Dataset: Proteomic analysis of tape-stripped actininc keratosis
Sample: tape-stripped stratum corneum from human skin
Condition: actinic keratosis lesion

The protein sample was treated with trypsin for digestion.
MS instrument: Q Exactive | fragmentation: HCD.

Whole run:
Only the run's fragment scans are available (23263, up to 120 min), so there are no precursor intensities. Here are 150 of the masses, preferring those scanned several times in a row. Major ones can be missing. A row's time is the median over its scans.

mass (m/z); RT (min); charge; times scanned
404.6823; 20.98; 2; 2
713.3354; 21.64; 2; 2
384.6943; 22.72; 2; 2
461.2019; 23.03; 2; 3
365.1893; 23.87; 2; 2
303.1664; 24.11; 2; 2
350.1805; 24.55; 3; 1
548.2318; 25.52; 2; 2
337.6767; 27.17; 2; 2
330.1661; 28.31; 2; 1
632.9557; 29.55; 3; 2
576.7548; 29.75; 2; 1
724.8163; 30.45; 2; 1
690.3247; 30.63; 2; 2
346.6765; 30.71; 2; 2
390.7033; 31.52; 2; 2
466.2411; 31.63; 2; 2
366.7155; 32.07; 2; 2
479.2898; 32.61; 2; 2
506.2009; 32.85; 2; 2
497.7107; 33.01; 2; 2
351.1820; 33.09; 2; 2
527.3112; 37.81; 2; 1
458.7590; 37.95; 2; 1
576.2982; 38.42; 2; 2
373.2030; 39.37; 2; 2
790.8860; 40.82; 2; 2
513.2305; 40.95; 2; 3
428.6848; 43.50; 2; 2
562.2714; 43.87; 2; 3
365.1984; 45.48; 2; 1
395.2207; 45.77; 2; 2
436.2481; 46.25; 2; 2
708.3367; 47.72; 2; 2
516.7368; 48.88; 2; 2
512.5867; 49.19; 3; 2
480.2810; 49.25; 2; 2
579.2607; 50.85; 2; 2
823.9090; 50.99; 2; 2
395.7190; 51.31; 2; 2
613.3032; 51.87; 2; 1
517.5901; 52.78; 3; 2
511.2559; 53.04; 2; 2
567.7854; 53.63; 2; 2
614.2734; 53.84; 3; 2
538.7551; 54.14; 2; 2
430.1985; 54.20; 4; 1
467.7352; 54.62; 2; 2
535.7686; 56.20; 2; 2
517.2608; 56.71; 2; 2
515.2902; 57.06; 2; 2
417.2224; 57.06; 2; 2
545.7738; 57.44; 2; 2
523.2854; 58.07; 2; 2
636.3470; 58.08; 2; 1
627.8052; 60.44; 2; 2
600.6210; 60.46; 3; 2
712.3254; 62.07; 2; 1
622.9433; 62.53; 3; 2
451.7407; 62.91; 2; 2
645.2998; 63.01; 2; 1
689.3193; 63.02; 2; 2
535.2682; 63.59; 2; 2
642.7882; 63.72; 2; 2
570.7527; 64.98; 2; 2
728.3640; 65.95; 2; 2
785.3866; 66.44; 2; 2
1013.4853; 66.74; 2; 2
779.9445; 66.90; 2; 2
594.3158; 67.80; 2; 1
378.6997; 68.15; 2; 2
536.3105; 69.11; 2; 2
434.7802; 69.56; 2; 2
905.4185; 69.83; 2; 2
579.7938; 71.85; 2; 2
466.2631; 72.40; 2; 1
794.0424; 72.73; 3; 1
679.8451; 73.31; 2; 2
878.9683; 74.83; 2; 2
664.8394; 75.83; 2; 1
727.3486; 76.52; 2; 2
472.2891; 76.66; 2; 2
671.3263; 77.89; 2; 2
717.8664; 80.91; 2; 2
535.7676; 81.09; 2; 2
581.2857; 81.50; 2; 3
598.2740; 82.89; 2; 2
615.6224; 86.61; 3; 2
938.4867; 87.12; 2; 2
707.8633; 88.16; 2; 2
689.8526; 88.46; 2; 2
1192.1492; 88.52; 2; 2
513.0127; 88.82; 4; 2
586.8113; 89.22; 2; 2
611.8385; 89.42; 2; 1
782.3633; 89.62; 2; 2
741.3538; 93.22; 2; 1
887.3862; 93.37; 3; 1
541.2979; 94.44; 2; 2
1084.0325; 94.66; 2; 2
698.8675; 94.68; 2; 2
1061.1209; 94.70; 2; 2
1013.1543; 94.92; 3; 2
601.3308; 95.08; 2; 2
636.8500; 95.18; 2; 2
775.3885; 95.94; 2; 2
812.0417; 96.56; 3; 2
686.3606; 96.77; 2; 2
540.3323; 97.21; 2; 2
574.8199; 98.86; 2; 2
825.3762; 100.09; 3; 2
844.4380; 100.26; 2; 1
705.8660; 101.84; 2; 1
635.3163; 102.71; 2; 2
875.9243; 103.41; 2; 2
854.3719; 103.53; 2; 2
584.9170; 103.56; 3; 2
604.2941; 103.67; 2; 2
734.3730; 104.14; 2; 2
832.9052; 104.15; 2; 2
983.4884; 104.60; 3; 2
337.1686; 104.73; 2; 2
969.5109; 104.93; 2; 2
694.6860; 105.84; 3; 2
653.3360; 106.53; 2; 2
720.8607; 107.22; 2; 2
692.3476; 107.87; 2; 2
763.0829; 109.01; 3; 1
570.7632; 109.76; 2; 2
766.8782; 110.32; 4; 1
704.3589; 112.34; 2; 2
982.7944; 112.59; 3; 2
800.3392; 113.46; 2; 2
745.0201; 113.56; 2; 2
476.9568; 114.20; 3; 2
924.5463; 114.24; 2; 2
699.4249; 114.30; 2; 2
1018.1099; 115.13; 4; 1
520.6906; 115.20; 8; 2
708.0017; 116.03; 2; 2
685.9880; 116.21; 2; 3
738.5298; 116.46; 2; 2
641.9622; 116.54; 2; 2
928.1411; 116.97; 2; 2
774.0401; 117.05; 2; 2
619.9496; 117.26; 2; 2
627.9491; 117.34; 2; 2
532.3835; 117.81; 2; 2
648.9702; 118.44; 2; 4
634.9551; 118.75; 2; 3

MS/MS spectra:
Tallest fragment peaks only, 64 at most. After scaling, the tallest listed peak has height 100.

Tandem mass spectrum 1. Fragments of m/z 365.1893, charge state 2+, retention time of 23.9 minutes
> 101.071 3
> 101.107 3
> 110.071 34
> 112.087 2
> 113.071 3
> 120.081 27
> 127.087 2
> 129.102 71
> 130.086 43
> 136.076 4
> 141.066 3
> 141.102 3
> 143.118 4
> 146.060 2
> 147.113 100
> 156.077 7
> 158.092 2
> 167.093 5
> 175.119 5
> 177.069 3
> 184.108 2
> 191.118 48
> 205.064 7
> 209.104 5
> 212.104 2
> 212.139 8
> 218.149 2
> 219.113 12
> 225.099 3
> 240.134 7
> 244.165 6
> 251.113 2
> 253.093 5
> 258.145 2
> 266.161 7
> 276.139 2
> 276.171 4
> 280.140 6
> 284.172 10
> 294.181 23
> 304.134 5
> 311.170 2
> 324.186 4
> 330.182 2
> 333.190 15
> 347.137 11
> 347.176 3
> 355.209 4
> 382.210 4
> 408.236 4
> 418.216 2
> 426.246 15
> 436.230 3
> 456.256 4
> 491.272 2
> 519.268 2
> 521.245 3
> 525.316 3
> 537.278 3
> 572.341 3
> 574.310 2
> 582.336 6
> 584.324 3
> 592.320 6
Annotated peaks:
147.113: y(1)+
129.102: y(1)-H2O+
130.086: y(1)-NH3+
110.071: imm. H
333.190: precursor-CH4SO++
426.246: y(4)+
284.172: y(2)+
205.064: b(2)+
240.134: b(3)-CH4SO+
266.161: y(2)-H2O+
280.140: int AAH
582.336: y(6)+
304.134: b(3)+
382.210: b(5)-CH4SO+
408.236: y(4)-H2O+
355.209: y(3)+
101.107: imm. K
177.069: a(2)+
525.316: y(5)+
141.066: b(2)-CH4SO+
276.139: a(3)+
311.170: b(4)-CH4SO+
519.268: b(6)-CH4SO+
Best hit: M[+15.9949]GVAAHK
Chance of being right: 0.99

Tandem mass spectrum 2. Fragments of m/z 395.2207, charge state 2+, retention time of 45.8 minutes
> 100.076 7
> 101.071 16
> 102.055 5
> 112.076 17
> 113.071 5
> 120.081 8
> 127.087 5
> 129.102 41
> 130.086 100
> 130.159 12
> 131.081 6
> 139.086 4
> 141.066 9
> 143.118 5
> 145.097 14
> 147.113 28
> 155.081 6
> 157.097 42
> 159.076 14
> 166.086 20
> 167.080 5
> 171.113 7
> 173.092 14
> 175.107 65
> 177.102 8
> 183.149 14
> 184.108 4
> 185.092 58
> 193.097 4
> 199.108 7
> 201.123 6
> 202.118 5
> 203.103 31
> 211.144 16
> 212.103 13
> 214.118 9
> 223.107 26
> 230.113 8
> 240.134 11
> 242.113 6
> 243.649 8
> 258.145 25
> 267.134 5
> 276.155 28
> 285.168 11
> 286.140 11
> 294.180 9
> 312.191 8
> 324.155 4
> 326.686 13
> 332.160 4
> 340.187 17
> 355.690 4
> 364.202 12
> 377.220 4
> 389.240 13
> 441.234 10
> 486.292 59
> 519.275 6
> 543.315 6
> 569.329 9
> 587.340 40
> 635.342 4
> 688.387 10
Annotated peaks:
130.086: y(1)-NH3+
175.107: a(2)+
486.292: y(4)+
185.092: b(2)-H2O+
129.102: y(1)-H2O+
587.340: y(5)+
203.103: b(2)+
276.155: y(2)+
147.113: y(1)+
258.145: y(2)-H2O+
340.187: int PLE
211.144: int PL
183.149: int PL-CO
389.240: y(3)+
286.140: b(3)-H2O+
285.168: y(5)-H2O++
688.387: y(6)+
441.234: int TPLE
569.329: y(5)-H2O+
294.180: int TPL-H2O
243.649: y(4)++
312.191: int TPL
199.108: int TP
171.113: int TP-CO
102.055: imm. E
Best hit: TTTPLEK
Chance of being right: 0.99

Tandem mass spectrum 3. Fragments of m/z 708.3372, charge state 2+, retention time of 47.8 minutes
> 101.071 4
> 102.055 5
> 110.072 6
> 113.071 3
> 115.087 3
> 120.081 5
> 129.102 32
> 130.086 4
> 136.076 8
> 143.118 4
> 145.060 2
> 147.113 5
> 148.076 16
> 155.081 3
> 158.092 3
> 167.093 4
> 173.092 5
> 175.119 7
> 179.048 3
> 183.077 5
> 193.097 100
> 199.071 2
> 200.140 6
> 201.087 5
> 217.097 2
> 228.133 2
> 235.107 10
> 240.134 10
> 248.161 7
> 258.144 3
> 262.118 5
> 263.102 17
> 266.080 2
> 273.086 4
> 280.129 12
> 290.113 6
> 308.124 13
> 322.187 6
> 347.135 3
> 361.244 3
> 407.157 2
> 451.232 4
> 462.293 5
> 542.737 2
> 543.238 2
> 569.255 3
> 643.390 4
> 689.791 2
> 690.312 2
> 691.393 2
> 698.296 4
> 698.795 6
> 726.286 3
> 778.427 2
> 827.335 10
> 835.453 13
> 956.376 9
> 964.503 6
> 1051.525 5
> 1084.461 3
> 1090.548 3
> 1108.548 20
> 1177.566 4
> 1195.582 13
Annotated peaks:
193.097: a(1)+
129.102: y(1)-H2O+
1108.548: y(11)+
835.453: y(8)+
308.124: b(2)+
1195.582: y(12)+
280.129: a(2)+
136.076: imm. Y
248.161: y(2)+
290.113: b(2)-H2O+
964.503: y(9)+
1051.525: y(10)+
462.293: y(4)+
102.055: imm. E
147.113: y(1)+
101.071: imm. Q
1177.566: y(12)-H2O+
130.086: y(1)-NH3+
347.135: b(3)-H2O+
361.244: y(3)+
778.427: y(7)+
145.060: int SG
691.393: y(6)+
Best hit: [+57.0215]-YSGSEGSTQTLTK
Chance of being right: 0.75
Close rivals: something else (0.25)

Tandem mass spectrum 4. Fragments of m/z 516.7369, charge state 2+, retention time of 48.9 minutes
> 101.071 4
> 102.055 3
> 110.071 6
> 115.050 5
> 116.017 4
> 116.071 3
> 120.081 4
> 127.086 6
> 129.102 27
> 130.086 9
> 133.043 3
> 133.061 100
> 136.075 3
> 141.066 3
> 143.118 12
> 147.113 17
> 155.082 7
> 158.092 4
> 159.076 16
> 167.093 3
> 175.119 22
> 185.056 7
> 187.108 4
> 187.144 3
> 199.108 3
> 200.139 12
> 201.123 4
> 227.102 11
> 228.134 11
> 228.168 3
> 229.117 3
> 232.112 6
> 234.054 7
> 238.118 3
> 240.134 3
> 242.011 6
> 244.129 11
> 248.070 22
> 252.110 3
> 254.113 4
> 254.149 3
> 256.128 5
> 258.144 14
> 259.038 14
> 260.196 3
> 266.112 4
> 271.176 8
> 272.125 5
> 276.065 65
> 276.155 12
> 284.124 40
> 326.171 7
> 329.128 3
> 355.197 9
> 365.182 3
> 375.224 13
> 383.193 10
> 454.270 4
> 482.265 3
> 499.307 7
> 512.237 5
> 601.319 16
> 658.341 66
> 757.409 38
Annotated peaks:
658.341: y(6)+
276.065: b(2)+
284.124: int GPE
757.409: y(7)+
129.102: y(1)-H2O+
248.070: a(2)+
147.113: y(1)+
601.319: y(5)+
258.144: y(2)-H2O+
375.224: y(3)+
276.155: y(2)+
383.193: int VGPE
130.086: y(1)-NH3+
326.171: int PEV
266.112: int GPE-H2O
133.043: imm. C(cam)
102.055: imm. E
254.149: int VGP
Best hit: DC[+57.0215]VGPEVEK
Chance of being right: 0.99

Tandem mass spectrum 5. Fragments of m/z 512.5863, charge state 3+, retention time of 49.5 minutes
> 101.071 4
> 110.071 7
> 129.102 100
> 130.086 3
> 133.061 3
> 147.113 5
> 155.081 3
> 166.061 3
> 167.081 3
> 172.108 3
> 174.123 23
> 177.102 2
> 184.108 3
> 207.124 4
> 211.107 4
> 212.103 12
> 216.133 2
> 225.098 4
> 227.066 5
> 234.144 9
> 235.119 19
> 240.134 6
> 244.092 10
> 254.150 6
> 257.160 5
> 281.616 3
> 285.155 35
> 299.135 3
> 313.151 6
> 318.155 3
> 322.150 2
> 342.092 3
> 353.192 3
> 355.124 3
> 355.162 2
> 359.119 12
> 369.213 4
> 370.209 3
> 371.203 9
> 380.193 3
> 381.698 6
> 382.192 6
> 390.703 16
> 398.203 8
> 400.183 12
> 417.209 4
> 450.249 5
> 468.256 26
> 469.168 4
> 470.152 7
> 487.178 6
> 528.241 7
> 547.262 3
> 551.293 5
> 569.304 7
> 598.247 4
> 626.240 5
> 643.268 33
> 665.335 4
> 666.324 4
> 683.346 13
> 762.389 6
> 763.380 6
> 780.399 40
Annotated peaks:
129.102: a(1)+
780.399: y(7)+
285.155: b(2)+
643.268: b(5)+
468.256: y(4)+
235.119: int PH
390.703: y(7)++
683.346: y(6)+
212.103: int PN
359.119: int DQD
400.183: b(3)+
244.092: int QD
371.203: y(3)+
234.144: y(2)+
110.071: imm. H
569.304: y(5)+
528.241: b(4)+
762.389: y(7)-H2O+
381.698: y(7)-H2O++
487.178: int QDQD
382.192: y(7)-NH3++
313.151: int PNT
626.240: b(5)-NH3+
450.249: y(4)-H2O+
257.160: a(2)+
147.113: y(1)+
551.293: y(5)-H2O+
225.098: int HS
101.071: imm. Q
665.335: y(6)-H2O+
666.324: y(6)-NH3+
207.124: int PH-CO
353.192: y(3)-H2O+
547.262: int PNTPH
130.086: y(1)-NH3+
184.108: int PN-CO
322.150: int PHS
216.133: y(2)-H2O+
177.102: y(3)-H2O++
Best hit: [+57.0215]-VQDQDLPNTPHSK
Chance of being right: 0.75
Close rivals: something else (0.25)

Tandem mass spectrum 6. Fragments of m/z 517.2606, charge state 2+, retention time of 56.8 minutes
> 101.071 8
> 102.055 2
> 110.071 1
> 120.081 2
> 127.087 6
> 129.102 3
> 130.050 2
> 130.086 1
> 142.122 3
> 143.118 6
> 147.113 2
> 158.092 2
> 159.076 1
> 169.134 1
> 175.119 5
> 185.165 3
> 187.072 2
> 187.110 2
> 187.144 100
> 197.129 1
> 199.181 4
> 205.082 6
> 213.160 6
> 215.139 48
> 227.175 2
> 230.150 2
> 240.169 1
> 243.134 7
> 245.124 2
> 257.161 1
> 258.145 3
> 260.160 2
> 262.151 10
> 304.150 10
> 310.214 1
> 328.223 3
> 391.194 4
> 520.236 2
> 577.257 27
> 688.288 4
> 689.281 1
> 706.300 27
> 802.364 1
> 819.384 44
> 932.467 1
Annotated peaks:
187.144: a(2)+
215.139: b(2)+
819.384: y(7)+
706.300: y(6)+
577.257: y(5)+
262.151: y(2)+
243.134: int LE
175.119: y(1)+
391.194: y(3)+
688.288: y(6)-H2O+
199.181: int LL-CO
328.223: b(3)+
158.092: y(1)-NH3+
102.055: imm. E
187.072: int EG
227.175: int LL
520.236: y(4)+
245.124: y(2)-NH3+
197.129: b(2)-H2O+
159.076: int EG-CO
310.214: b(3)-H2O+
932.467: y(8)+
802.364: y(7)-NH3+
Best hit: TLLEGEESR
Chance of being right: 0.99

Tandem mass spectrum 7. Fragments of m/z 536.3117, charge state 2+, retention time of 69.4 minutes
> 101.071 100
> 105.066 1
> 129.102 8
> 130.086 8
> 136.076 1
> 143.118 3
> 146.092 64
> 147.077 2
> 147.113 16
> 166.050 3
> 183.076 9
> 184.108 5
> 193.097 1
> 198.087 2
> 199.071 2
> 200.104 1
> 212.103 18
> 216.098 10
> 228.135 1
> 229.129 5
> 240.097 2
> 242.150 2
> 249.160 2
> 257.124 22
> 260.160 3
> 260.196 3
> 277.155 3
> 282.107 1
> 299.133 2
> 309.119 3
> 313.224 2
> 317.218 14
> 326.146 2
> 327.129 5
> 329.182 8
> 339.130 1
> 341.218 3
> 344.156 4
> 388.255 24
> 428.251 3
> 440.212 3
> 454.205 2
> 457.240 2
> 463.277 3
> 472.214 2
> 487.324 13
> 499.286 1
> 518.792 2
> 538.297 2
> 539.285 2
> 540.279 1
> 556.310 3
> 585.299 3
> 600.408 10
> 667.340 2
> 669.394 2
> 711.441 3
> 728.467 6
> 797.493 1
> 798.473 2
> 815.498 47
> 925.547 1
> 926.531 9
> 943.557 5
Annotated peaks:
101.071: a(1)+
815.498: y(8)+
388.255: y(4)+
257.124: b(2)+
147.113: y(1)+
317.218: y(3)+
487.324: y(5)+
216.098: int QS
600.408: y(6)+
926.531: y(9)-NH3+
329.182: int SQL
130.086: y(1)-NH3+
129.102: y(1)-H2O+
728.467: y(7)+
943.557: y(9)+
229.129: a(2)+
327.129: b(3)-NH3+
344.156: b(3)+
711.441: y(7)-NH3+
463.277: y(9)-H2O++
585.299: b(5)+
260.196: y(2)+
341.218: int QLV
428.251: int SQLV
472.214: b(4)+
798.473: y(8)-NH3+
326.146: b(3)-H2O+
240.097: b(2)-NH3+
454.205: b(4)-H2O+
198.087: int QS-H2O
457.240: int QSQL
667.340: b(6)-NH3+
242.150: int QL
797.493: y(8)-H2O+
228.135: int VAG
925.547: y(9)-H2O+
Best hit: [+57.0215]-AQSQLVAGIK
Chance of being right: 0.75
Close rivals: something else (0.25)

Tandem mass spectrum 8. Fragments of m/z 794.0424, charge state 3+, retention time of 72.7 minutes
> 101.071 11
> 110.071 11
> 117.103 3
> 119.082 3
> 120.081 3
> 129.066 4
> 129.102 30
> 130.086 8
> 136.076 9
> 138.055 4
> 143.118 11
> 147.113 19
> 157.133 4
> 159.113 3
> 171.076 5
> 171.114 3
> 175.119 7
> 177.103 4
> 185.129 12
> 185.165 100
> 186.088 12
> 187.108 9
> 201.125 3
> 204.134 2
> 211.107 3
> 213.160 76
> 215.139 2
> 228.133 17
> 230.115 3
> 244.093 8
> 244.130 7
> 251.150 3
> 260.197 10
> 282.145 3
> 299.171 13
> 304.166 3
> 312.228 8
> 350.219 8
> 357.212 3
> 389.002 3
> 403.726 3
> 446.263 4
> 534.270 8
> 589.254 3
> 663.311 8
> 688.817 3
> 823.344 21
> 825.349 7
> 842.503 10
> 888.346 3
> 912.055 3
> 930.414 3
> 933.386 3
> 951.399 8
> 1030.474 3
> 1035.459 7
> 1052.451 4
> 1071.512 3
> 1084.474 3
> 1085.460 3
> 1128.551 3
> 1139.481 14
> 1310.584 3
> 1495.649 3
Annotated peaks:
185.165: a(2)+
213.160: b(2)+
129.102: y(1)-H2O+
823.344: y(6)+
147.113: y(1)+
228.133: int NI
1139.481: y(9)+
143.118: int GL-CO
101.071: imm. Q
260.197: y(2)+
187.108: int VS
244.093: int GAD
663.311: y(5)+
951.399: y(7)+
312.228: b(3)+
534.270: y(4)+
130.086: y(1)-NH3+
244.130: int DK
129.066: int GA
1052.451: y(8)+
201.125: int LS
357.212: y(3)-NH3+
1495.649: y(13)+
159.113: int VS-CO
230.115: int TQ
171.114: int GL
1128.551: b(12)+
1084.474: y(20)++
933.386: y(7)-H2O+
Best hit: LVVSGADKDGEGLSTQC[+57.0215]EC[+57.0215]NIK
Chance of being right: 0.99

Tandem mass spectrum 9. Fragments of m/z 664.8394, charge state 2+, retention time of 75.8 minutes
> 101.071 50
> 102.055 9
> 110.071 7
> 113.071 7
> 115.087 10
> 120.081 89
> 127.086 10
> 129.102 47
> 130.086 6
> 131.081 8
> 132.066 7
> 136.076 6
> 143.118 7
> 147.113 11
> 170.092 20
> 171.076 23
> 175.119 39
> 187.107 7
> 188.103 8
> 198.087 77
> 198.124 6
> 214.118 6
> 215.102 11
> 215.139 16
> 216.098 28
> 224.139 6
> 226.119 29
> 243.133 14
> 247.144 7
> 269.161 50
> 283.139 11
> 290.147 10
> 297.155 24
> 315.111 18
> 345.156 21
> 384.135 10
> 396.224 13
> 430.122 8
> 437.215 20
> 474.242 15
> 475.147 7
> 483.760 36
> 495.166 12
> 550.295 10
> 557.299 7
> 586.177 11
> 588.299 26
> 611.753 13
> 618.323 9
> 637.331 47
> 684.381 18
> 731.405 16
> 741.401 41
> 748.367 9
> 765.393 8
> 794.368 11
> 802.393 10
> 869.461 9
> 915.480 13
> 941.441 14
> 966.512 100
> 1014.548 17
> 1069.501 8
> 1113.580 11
Annotated peaks:
966.512: y(10)+
120.081: imm. F
198.087: b(2)-H2O+
101.071: a(1)+
741.401: y(8)+
175.119: y(1)+
483.760: y(10)++
226.119: int PQ
216.098: b(2)+
345.156: b(3)-H2O+
684.381: y(7)+
474.242: y(5)+
396.224: int QGPI
1113.580: y(11)+
283.139: int PQG
550.295: int PQGPIG
869.461: y(9)+
188.103: a(2)+
557.299: y(11)++
198.124: int PQ-CO
Best hit: [+57.0215]-ASFPQGPIGGANR
Chance of being right: 0.65
Close rivals: something else (0.35)

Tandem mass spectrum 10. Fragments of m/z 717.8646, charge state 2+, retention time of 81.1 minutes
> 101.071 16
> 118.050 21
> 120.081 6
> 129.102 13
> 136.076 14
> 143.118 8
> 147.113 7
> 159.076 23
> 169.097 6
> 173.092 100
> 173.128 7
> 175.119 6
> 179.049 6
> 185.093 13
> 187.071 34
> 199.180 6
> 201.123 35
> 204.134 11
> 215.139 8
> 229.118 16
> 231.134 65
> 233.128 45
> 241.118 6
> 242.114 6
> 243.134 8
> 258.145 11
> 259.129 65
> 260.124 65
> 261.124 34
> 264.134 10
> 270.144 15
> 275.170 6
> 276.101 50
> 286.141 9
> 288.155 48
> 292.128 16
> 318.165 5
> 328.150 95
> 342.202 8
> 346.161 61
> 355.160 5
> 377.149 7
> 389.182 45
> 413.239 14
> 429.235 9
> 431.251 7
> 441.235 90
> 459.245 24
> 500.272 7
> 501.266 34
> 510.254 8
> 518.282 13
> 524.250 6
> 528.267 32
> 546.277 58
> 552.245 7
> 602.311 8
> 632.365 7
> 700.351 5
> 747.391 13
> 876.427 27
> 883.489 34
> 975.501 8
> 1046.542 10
Annotated peaks:
233.128: a(2)+
389.182: b(3)+
501.266: y(4)+
883.489: y(8)+
261.124: b(2)+
101.071: imm. Q
136.076: imm. Y
129.102: y(1)-H2O+
258.145: y(2)-NH3+
1046.542: y(9)+
602.311: y(5)+
147.113: y(1)+
552.245: b(4)+
275.170: y(2)+
524.250: a(4)+
Best hit: PYQYPALTPEQK
Chance of being right: 0.99

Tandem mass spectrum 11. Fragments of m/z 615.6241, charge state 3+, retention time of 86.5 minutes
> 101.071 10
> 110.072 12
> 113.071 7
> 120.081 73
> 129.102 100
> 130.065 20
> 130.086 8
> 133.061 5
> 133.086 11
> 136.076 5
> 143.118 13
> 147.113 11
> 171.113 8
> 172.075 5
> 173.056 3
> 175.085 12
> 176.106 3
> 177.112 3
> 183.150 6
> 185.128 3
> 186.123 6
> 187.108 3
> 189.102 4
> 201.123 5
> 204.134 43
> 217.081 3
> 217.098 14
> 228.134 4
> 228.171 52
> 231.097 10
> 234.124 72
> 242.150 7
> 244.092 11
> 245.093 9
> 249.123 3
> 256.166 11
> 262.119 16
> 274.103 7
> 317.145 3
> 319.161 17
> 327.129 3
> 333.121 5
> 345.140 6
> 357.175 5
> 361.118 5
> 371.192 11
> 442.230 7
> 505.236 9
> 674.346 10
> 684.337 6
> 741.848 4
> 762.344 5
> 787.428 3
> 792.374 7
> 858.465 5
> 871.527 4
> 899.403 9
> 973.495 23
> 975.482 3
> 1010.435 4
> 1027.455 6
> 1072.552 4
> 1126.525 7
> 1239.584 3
Annotated peaks:
129.102: y(1)-H2O+
120.081: imm. F
234.124: a(2)+
204.134: y(2)+
319.161: y(3)+
262.119: b(2)+
110.072: imm. H
147.113: y(1)+
244.092: int DGA
101.071: imm. Q
899.403: y(7)+
245.093: b(2)-NH3+
505.236: y(4)+
130.086: y(1)-NH3+
242.150: int GAL
792.374: y(14)++
1126.525: y(9)+
274.103: int TDG
345.140: int TDGA
1027.455: y(8)+
186.123: y(2)-H2O+
684.337: y(12)++
762.344: y(6)+
357.175: int DGAL
1010.435: y(8)-NH3+
741.848: y(13)++
228.134: int VQ
173.056: int DG
187.108: y(2)-NH3+
185.128: int AL
217.081: int TD
249.123: int FT
Best hit: NFTDGALVQHQEWDGK
Chance of being right: 0.99

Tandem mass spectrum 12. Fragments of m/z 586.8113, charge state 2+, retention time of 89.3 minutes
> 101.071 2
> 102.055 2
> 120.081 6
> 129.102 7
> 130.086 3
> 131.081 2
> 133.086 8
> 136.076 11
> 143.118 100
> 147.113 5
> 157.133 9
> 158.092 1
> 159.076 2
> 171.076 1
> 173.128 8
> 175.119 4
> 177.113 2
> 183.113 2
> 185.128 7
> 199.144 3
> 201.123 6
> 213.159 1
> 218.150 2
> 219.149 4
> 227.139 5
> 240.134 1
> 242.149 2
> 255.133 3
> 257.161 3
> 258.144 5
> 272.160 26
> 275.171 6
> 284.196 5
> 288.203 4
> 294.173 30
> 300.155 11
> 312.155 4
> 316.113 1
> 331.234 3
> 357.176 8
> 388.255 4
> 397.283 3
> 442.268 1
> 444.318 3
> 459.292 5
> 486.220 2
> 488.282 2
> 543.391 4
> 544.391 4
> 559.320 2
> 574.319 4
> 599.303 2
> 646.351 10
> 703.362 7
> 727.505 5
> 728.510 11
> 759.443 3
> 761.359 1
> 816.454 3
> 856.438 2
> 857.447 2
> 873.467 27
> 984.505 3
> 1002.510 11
Annotated peaks:
143.118: a(1)+
873.467: y(8)+
272.160: a(2)+
300.155: b(2)+
1002.510: y(9)+
157.133: int AL-CO
357.176: b(3)+
185.128: int AL
129.102: y(1)-H2O+
703.362: y(6)+
275.171: y(2)+
258.144: y(2)-NH3+
147.113: y(1)+
459.292: y(4)+
574.319: y(5)+
388.255: y(3)+
257.161: y(2)-H2O+
130.086: y(1)-NH3+
984.505: y(9)-H2O+
599.303: b(5)+
102.055: imm. E
101.071: imm. Q
856.438: y(8)-NH3+
242.149: int LQ
442.268: y(4)-NH3+
316.113: int EDA
Best hit: [+57.0215]-LEGLEDALQK
Chance of being right: 0.85
Close rivals: something else (0.15)

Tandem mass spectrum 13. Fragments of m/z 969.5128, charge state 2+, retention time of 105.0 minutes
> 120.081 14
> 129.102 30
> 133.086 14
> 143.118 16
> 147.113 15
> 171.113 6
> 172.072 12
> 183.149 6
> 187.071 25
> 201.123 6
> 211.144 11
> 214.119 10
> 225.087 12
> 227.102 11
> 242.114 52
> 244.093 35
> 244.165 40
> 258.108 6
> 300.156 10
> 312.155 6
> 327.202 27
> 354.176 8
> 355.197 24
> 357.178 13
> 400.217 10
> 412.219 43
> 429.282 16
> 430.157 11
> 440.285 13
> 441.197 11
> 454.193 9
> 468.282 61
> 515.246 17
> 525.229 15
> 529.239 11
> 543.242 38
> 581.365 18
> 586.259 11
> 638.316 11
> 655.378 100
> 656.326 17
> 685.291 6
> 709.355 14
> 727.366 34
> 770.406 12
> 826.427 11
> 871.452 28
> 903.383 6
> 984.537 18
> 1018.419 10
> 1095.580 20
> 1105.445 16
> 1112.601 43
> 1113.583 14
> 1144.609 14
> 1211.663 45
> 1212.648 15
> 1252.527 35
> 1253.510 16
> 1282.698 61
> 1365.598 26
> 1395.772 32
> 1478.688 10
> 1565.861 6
Annotated peaks:
655.378: y(6)+
1282.698: y(12)+
1211.663: y(11)+
1112.601: y(10)+
412.219: int PEGK
244.165: y(2)+
543.242: b(6)+
244.093: b(3)+
727.366: b(8)+
1395.772: y(13)+
129.102: y(1)-H2O+
871.452: y(8)+
187.071: b(2)+
984.537: y(9)+
656.326: b(7)+
515.246: a(6)+
429.282: y(4)+
143.118: int GL-CO
147.113: y(1)+
525.229: b(6)-H2O+
709.355: b(8)-H2O+
357.178: int GEGL
770.406: y(7)+
638.316: b(7)-H2O+
826.427: b(9)+
227.102: int PE
430.157: b(5)+
300.156: int EGL
258.108: int AGE
171.113: int GL
Best hit: DAGEGLLAVQITDPEGKPK
Chance of being right: 0.99

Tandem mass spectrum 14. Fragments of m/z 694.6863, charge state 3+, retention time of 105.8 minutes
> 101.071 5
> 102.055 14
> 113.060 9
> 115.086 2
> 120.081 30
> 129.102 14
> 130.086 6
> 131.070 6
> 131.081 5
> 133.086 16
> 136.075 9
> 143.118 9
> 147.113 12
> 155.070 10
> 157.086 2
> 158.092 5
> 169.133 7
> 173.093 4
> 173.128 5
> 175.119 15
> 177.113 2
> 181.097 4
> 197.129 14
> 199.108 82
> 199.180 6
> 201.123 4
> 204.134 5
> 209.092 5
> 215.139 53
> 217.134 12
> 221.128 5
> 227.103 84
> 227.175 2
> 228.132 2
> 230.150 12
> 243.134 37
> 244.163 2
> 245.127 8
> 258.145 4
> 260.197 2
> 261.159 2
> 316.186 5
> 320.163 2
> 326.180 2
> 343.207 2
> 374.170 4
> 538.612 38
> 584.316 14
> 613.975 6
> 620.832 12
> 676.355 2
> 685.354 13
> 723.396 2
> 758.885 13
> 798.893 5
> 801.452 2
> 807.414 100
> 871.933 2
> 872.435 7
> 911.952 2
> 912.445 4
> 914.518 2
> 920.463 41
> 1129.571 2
Annotated peaks:
807.414: y(14)++
227.103: int EP
199.108: int EP-CO
215.139: a(2)+
920.463: y(16)++
243.134: b(2)+
120.081: imm. F
175.119: y(1)+
102.055: imm. E
584.316: y(6)+
758.885: y(13)++
685.354: y(12)++
620.832: y(11)++
217.134: int PF-CO
245.127: int PF
613.975: y(16)+++
199.180: int LL-CO
158.092: y(1)-NH3+
209.092: int EP-H2O
798.893: y(14)-NH3++
374.170: int EPF
326.180: y(3)-NH3+
871.933: y(15)++
227.175: int LL
911.952: y(16)-NH3++
343.207: y(3)+
676.355: y(12)-H2O++
723.396: y(7)-NH3+
Best hit: IEPEPFENC[+57.0215]LLRPGSPAR
Chance of being right: 0.99

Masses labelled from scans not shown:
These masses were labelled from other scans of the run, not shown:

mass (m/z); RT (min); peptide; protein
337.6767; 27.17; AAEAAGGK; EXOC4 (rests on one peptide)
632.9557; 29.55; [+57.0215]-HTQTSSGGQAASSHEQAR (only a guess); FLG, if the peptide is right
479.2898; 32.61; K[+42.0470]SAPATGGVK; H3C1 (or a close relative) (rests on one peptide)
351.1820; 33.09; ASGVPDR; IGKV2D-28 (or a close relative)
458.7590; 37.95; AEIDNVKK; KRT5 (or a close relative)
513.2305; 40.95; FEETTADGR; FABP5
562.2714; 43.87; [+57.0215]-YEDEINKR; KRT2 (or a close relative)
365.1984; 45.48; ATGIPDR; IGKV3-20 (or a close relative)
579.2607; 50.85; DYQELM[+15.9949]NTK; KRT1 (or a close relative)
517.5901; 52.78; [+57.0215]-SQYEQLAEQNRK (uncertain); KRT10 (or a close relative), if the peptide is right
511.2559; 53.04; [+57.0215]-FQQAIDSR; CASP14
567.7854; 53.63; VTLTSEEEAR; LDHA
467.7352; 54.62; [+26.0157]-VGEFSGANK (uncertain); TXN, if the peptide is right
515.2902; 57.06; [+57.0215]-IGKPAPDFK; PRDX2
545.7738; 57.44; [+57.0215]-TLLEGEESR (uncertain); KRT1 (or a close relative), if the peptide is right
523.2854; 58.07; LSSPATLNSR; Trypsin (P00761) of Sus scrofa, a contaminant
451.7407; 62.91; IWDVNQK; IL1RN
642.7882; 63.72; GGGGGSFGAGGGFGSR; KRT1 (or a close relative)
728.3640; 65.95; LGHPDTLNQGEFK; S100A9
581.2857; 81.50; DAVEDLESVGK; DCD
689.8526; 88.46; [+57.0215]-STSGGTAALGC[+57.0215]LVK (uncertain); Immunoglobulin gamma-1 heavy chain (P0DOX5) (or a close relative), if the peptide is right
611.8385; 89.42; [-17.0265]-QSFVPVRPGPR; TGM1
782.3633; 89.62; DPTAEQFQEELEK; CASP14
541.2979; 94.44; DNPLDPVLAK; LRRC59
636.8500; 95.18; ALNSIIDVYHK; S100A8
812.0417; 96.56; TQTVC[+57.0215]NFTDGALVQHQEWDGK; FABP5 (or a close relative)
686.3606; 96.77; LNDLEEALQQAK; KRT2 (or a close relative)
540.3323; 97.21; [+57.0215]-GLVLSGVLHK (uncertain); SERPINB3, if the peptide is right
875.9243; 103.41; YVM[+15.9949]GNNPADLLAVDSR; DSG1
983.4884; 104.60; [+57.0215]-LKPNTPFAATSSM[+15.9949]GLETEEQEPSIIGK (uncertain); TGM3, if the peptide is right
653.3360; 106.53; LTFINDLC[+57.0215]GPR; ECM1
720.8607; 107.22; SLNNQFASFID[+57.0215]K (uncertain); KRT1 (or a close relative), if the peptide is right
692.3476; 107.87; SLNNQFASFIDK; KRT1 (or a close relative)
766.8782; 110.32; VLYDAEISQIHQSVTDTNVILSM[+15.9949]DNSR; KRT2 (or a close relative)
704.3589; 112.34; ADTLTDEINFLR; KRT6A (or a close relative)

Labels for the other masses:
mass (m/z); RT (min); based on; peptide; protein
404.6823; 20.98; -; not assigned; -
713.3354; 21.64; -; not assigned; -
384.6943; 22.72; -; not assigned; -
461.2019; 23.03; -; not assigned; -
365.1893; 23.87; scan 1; M[+15.9949]GVAAHK; S100A8
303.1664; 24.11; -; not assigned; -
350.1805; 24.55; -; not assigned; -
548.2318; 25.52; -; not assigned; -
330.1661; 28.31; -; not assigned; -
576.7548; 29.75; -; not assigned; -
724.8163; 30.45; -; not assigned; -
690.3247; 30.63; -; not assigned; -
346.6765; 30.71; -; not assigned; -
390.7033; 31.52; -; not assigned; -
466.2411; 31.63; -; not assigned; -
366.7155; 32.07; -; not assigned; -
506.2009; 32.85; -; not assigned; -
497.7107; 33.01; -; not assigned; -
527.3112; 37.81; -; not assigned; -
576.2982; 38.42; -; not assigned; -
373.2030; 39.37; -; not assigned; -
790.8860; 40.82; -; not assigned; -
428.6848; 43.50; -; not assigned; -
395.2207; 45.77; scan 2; TTTPLEK; HAL
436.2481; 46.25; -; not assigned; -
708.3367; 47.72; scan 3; [+57.0215]-YSGSEGSTQTLTK (uncertain); S100P, if the peptide is right
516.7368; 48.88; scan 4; DC[+57.0215]VGPEVEK; PGK1
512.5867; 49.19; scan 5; [+57.0215]-VQDQDLPNTPHSK (uncertain); DSC1, if the peptide is right
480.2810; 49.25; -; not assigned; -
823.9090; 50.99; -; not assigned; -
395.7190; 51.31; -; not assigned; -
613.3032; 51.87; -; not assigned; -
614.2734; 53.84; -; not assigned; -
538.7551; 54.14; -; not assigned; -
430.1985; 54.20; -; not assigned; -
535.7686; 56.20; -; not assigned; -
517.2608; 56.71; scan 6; TLLEGEESR; KRT1 (or a close relative)
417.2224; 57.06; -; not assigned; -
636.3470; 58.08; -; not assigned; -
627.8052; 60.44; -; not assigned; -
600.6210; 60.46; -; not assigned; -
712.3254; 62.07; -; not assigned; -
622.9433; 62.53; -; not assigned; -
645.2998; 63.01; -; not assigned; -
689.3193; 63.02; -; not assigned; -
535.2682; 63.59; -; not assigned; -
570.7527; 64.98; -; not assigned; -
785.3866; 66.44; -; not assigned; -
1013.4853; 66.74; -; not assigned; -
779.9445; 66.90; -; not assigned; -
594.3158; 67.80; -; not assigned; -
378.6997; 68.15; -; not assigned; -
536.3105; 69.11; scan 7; [+57.0215]-AQSQLVAGIK (uncertain); CST6, if the peptide is right
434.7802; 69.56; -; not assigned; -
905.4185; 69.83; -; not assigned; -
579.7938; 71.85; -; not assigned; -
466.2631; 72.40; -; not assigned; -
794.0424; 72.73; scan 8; LVVSGADKDGEGLSTQC[+57.0215]EC[+57.0215]NIK; DSG3
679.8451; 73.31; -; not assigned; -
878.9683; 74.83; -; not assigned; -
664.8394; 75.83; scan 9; [+57.0215]-ASFPQGPIGGANR (uncertain); LYPLA1, if the peptide is right
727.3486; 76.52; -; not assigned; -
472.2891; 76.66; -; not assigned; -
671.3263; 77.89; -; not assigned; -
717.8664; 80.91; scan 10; PYQYPALTPEQK; ALDOA
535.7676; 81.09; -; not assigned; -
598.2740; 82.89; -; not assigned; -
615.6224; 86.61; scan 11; NFTDGALVQHQEWDGK; FABP5 (or a close relative)
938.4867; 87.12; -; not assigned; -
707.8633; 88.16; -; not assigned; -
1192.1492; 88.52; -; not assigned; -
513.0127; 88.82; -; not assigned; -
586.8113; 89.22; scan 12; [+57.0215]-LEGLEDALQK; KRT6A (or a close relative)
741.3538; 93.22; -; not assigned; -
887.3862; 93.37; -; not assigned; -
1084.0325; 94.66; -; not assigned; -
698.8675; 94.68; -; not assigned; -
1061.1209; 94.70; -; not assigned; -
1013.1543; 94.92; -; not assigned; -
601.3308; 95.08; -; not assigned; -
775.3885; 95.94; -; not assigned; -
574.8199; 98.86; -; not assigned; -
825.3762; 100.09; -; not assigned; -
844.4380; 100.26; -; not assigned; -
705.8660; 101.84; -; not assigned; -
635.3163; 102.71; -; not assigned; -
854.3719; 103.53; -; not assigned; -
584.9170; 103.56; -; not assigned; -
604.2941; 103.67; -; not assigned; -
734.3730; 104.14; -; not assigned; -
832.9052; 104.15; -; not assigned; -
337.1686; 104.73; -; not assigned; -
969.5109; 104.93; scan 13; DAGEGLLAVQITDPEGKPK; FLNA
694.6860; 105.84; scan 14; IEPEPFENC[+57.0215]LLRPGSPAR; GSS
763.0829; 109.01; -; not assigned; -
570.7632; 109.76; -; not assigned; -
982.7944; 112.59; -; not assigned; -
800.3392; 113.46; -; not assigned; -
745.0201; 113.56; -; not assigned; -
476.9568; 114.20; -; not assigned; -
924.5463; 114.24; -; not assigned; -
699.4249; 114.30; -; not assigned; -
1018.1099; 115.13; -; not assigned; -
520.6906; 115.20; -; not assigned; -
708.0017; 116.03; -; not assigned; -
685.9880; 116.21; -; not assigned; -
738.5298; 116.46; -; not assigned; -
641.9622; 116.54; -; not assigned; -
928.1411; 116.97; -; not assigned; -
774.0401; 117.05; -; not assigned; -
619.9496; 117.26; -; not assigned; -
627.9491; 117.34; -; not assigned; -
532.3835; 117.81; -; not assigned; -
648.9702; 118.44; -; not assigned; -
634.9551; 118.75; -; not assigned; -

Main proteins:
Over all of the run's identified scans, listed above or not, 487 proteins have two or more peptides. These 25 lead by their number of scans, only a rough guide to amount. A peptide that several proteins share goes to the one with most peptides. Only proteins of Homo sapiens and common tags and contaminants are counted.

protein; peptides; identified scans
Filaggrin (FLG, P20930); 76; 148
Desmoplakin (DSP, P15924); 112; 145
Suprabasin (SBSN, Q6UWP8); 59; 143
Keratin, type II cytoskeletal 2 epidermal (KRT2, P35908); 58; 123
Keratin, type I cytoskeletal 10 (KRT10, P13645); 57; 114
Keratin, type II cytoskeletal 1 (KRT1, P04264); 49; 110
Desmoglein-1 (DSG1, Q02413); 44; 89
Fatty acid-binding protein 5 (FABP5, Q01469); 23; 89
Desmocollin-1 (DSC1, Q08554); 32; 74
Serpin B3 (SERPINB3, P29508); 30; 73
Glyceraldehyde-3-phosphate dehydrogenase (GAPDH, P04406); 34; 66
Caspase-14 (CASP14, P31944); 25; 66
Protein-glutamine gamma-glutamyltransferase E (TGM3, Q08188); 40; 62
Annexin A2 (ANXA2, P07355); 29; 62
Zinc-alpha-2-glycoprotein (AZGP1, P25311); 26; 62
Filamin-A (FLNA, P21333); 41; 60
Alpha-enolase (ENO1, P06733); 35; 56
Albumin (ALB, P02768); 30; 55
Keratin, type II cytoskeletal 6A (KRT6A, P02538); 31; 54
Filamin-B (FLNB, O75369); 36; 52
Pyruvate kinase PKM (PKM, P14618); 33; 52
Alpha-2-macroglobulin-like protein 1 (A2ML1, A8K2U0); 33; 51
Protein S100-A7 (S100A7, P31151); 14; 50
Cystatin-A (CSTA, P01040); 20; 49
Actin, cytoplasmic 1 (ACTB, P60709); 32; 48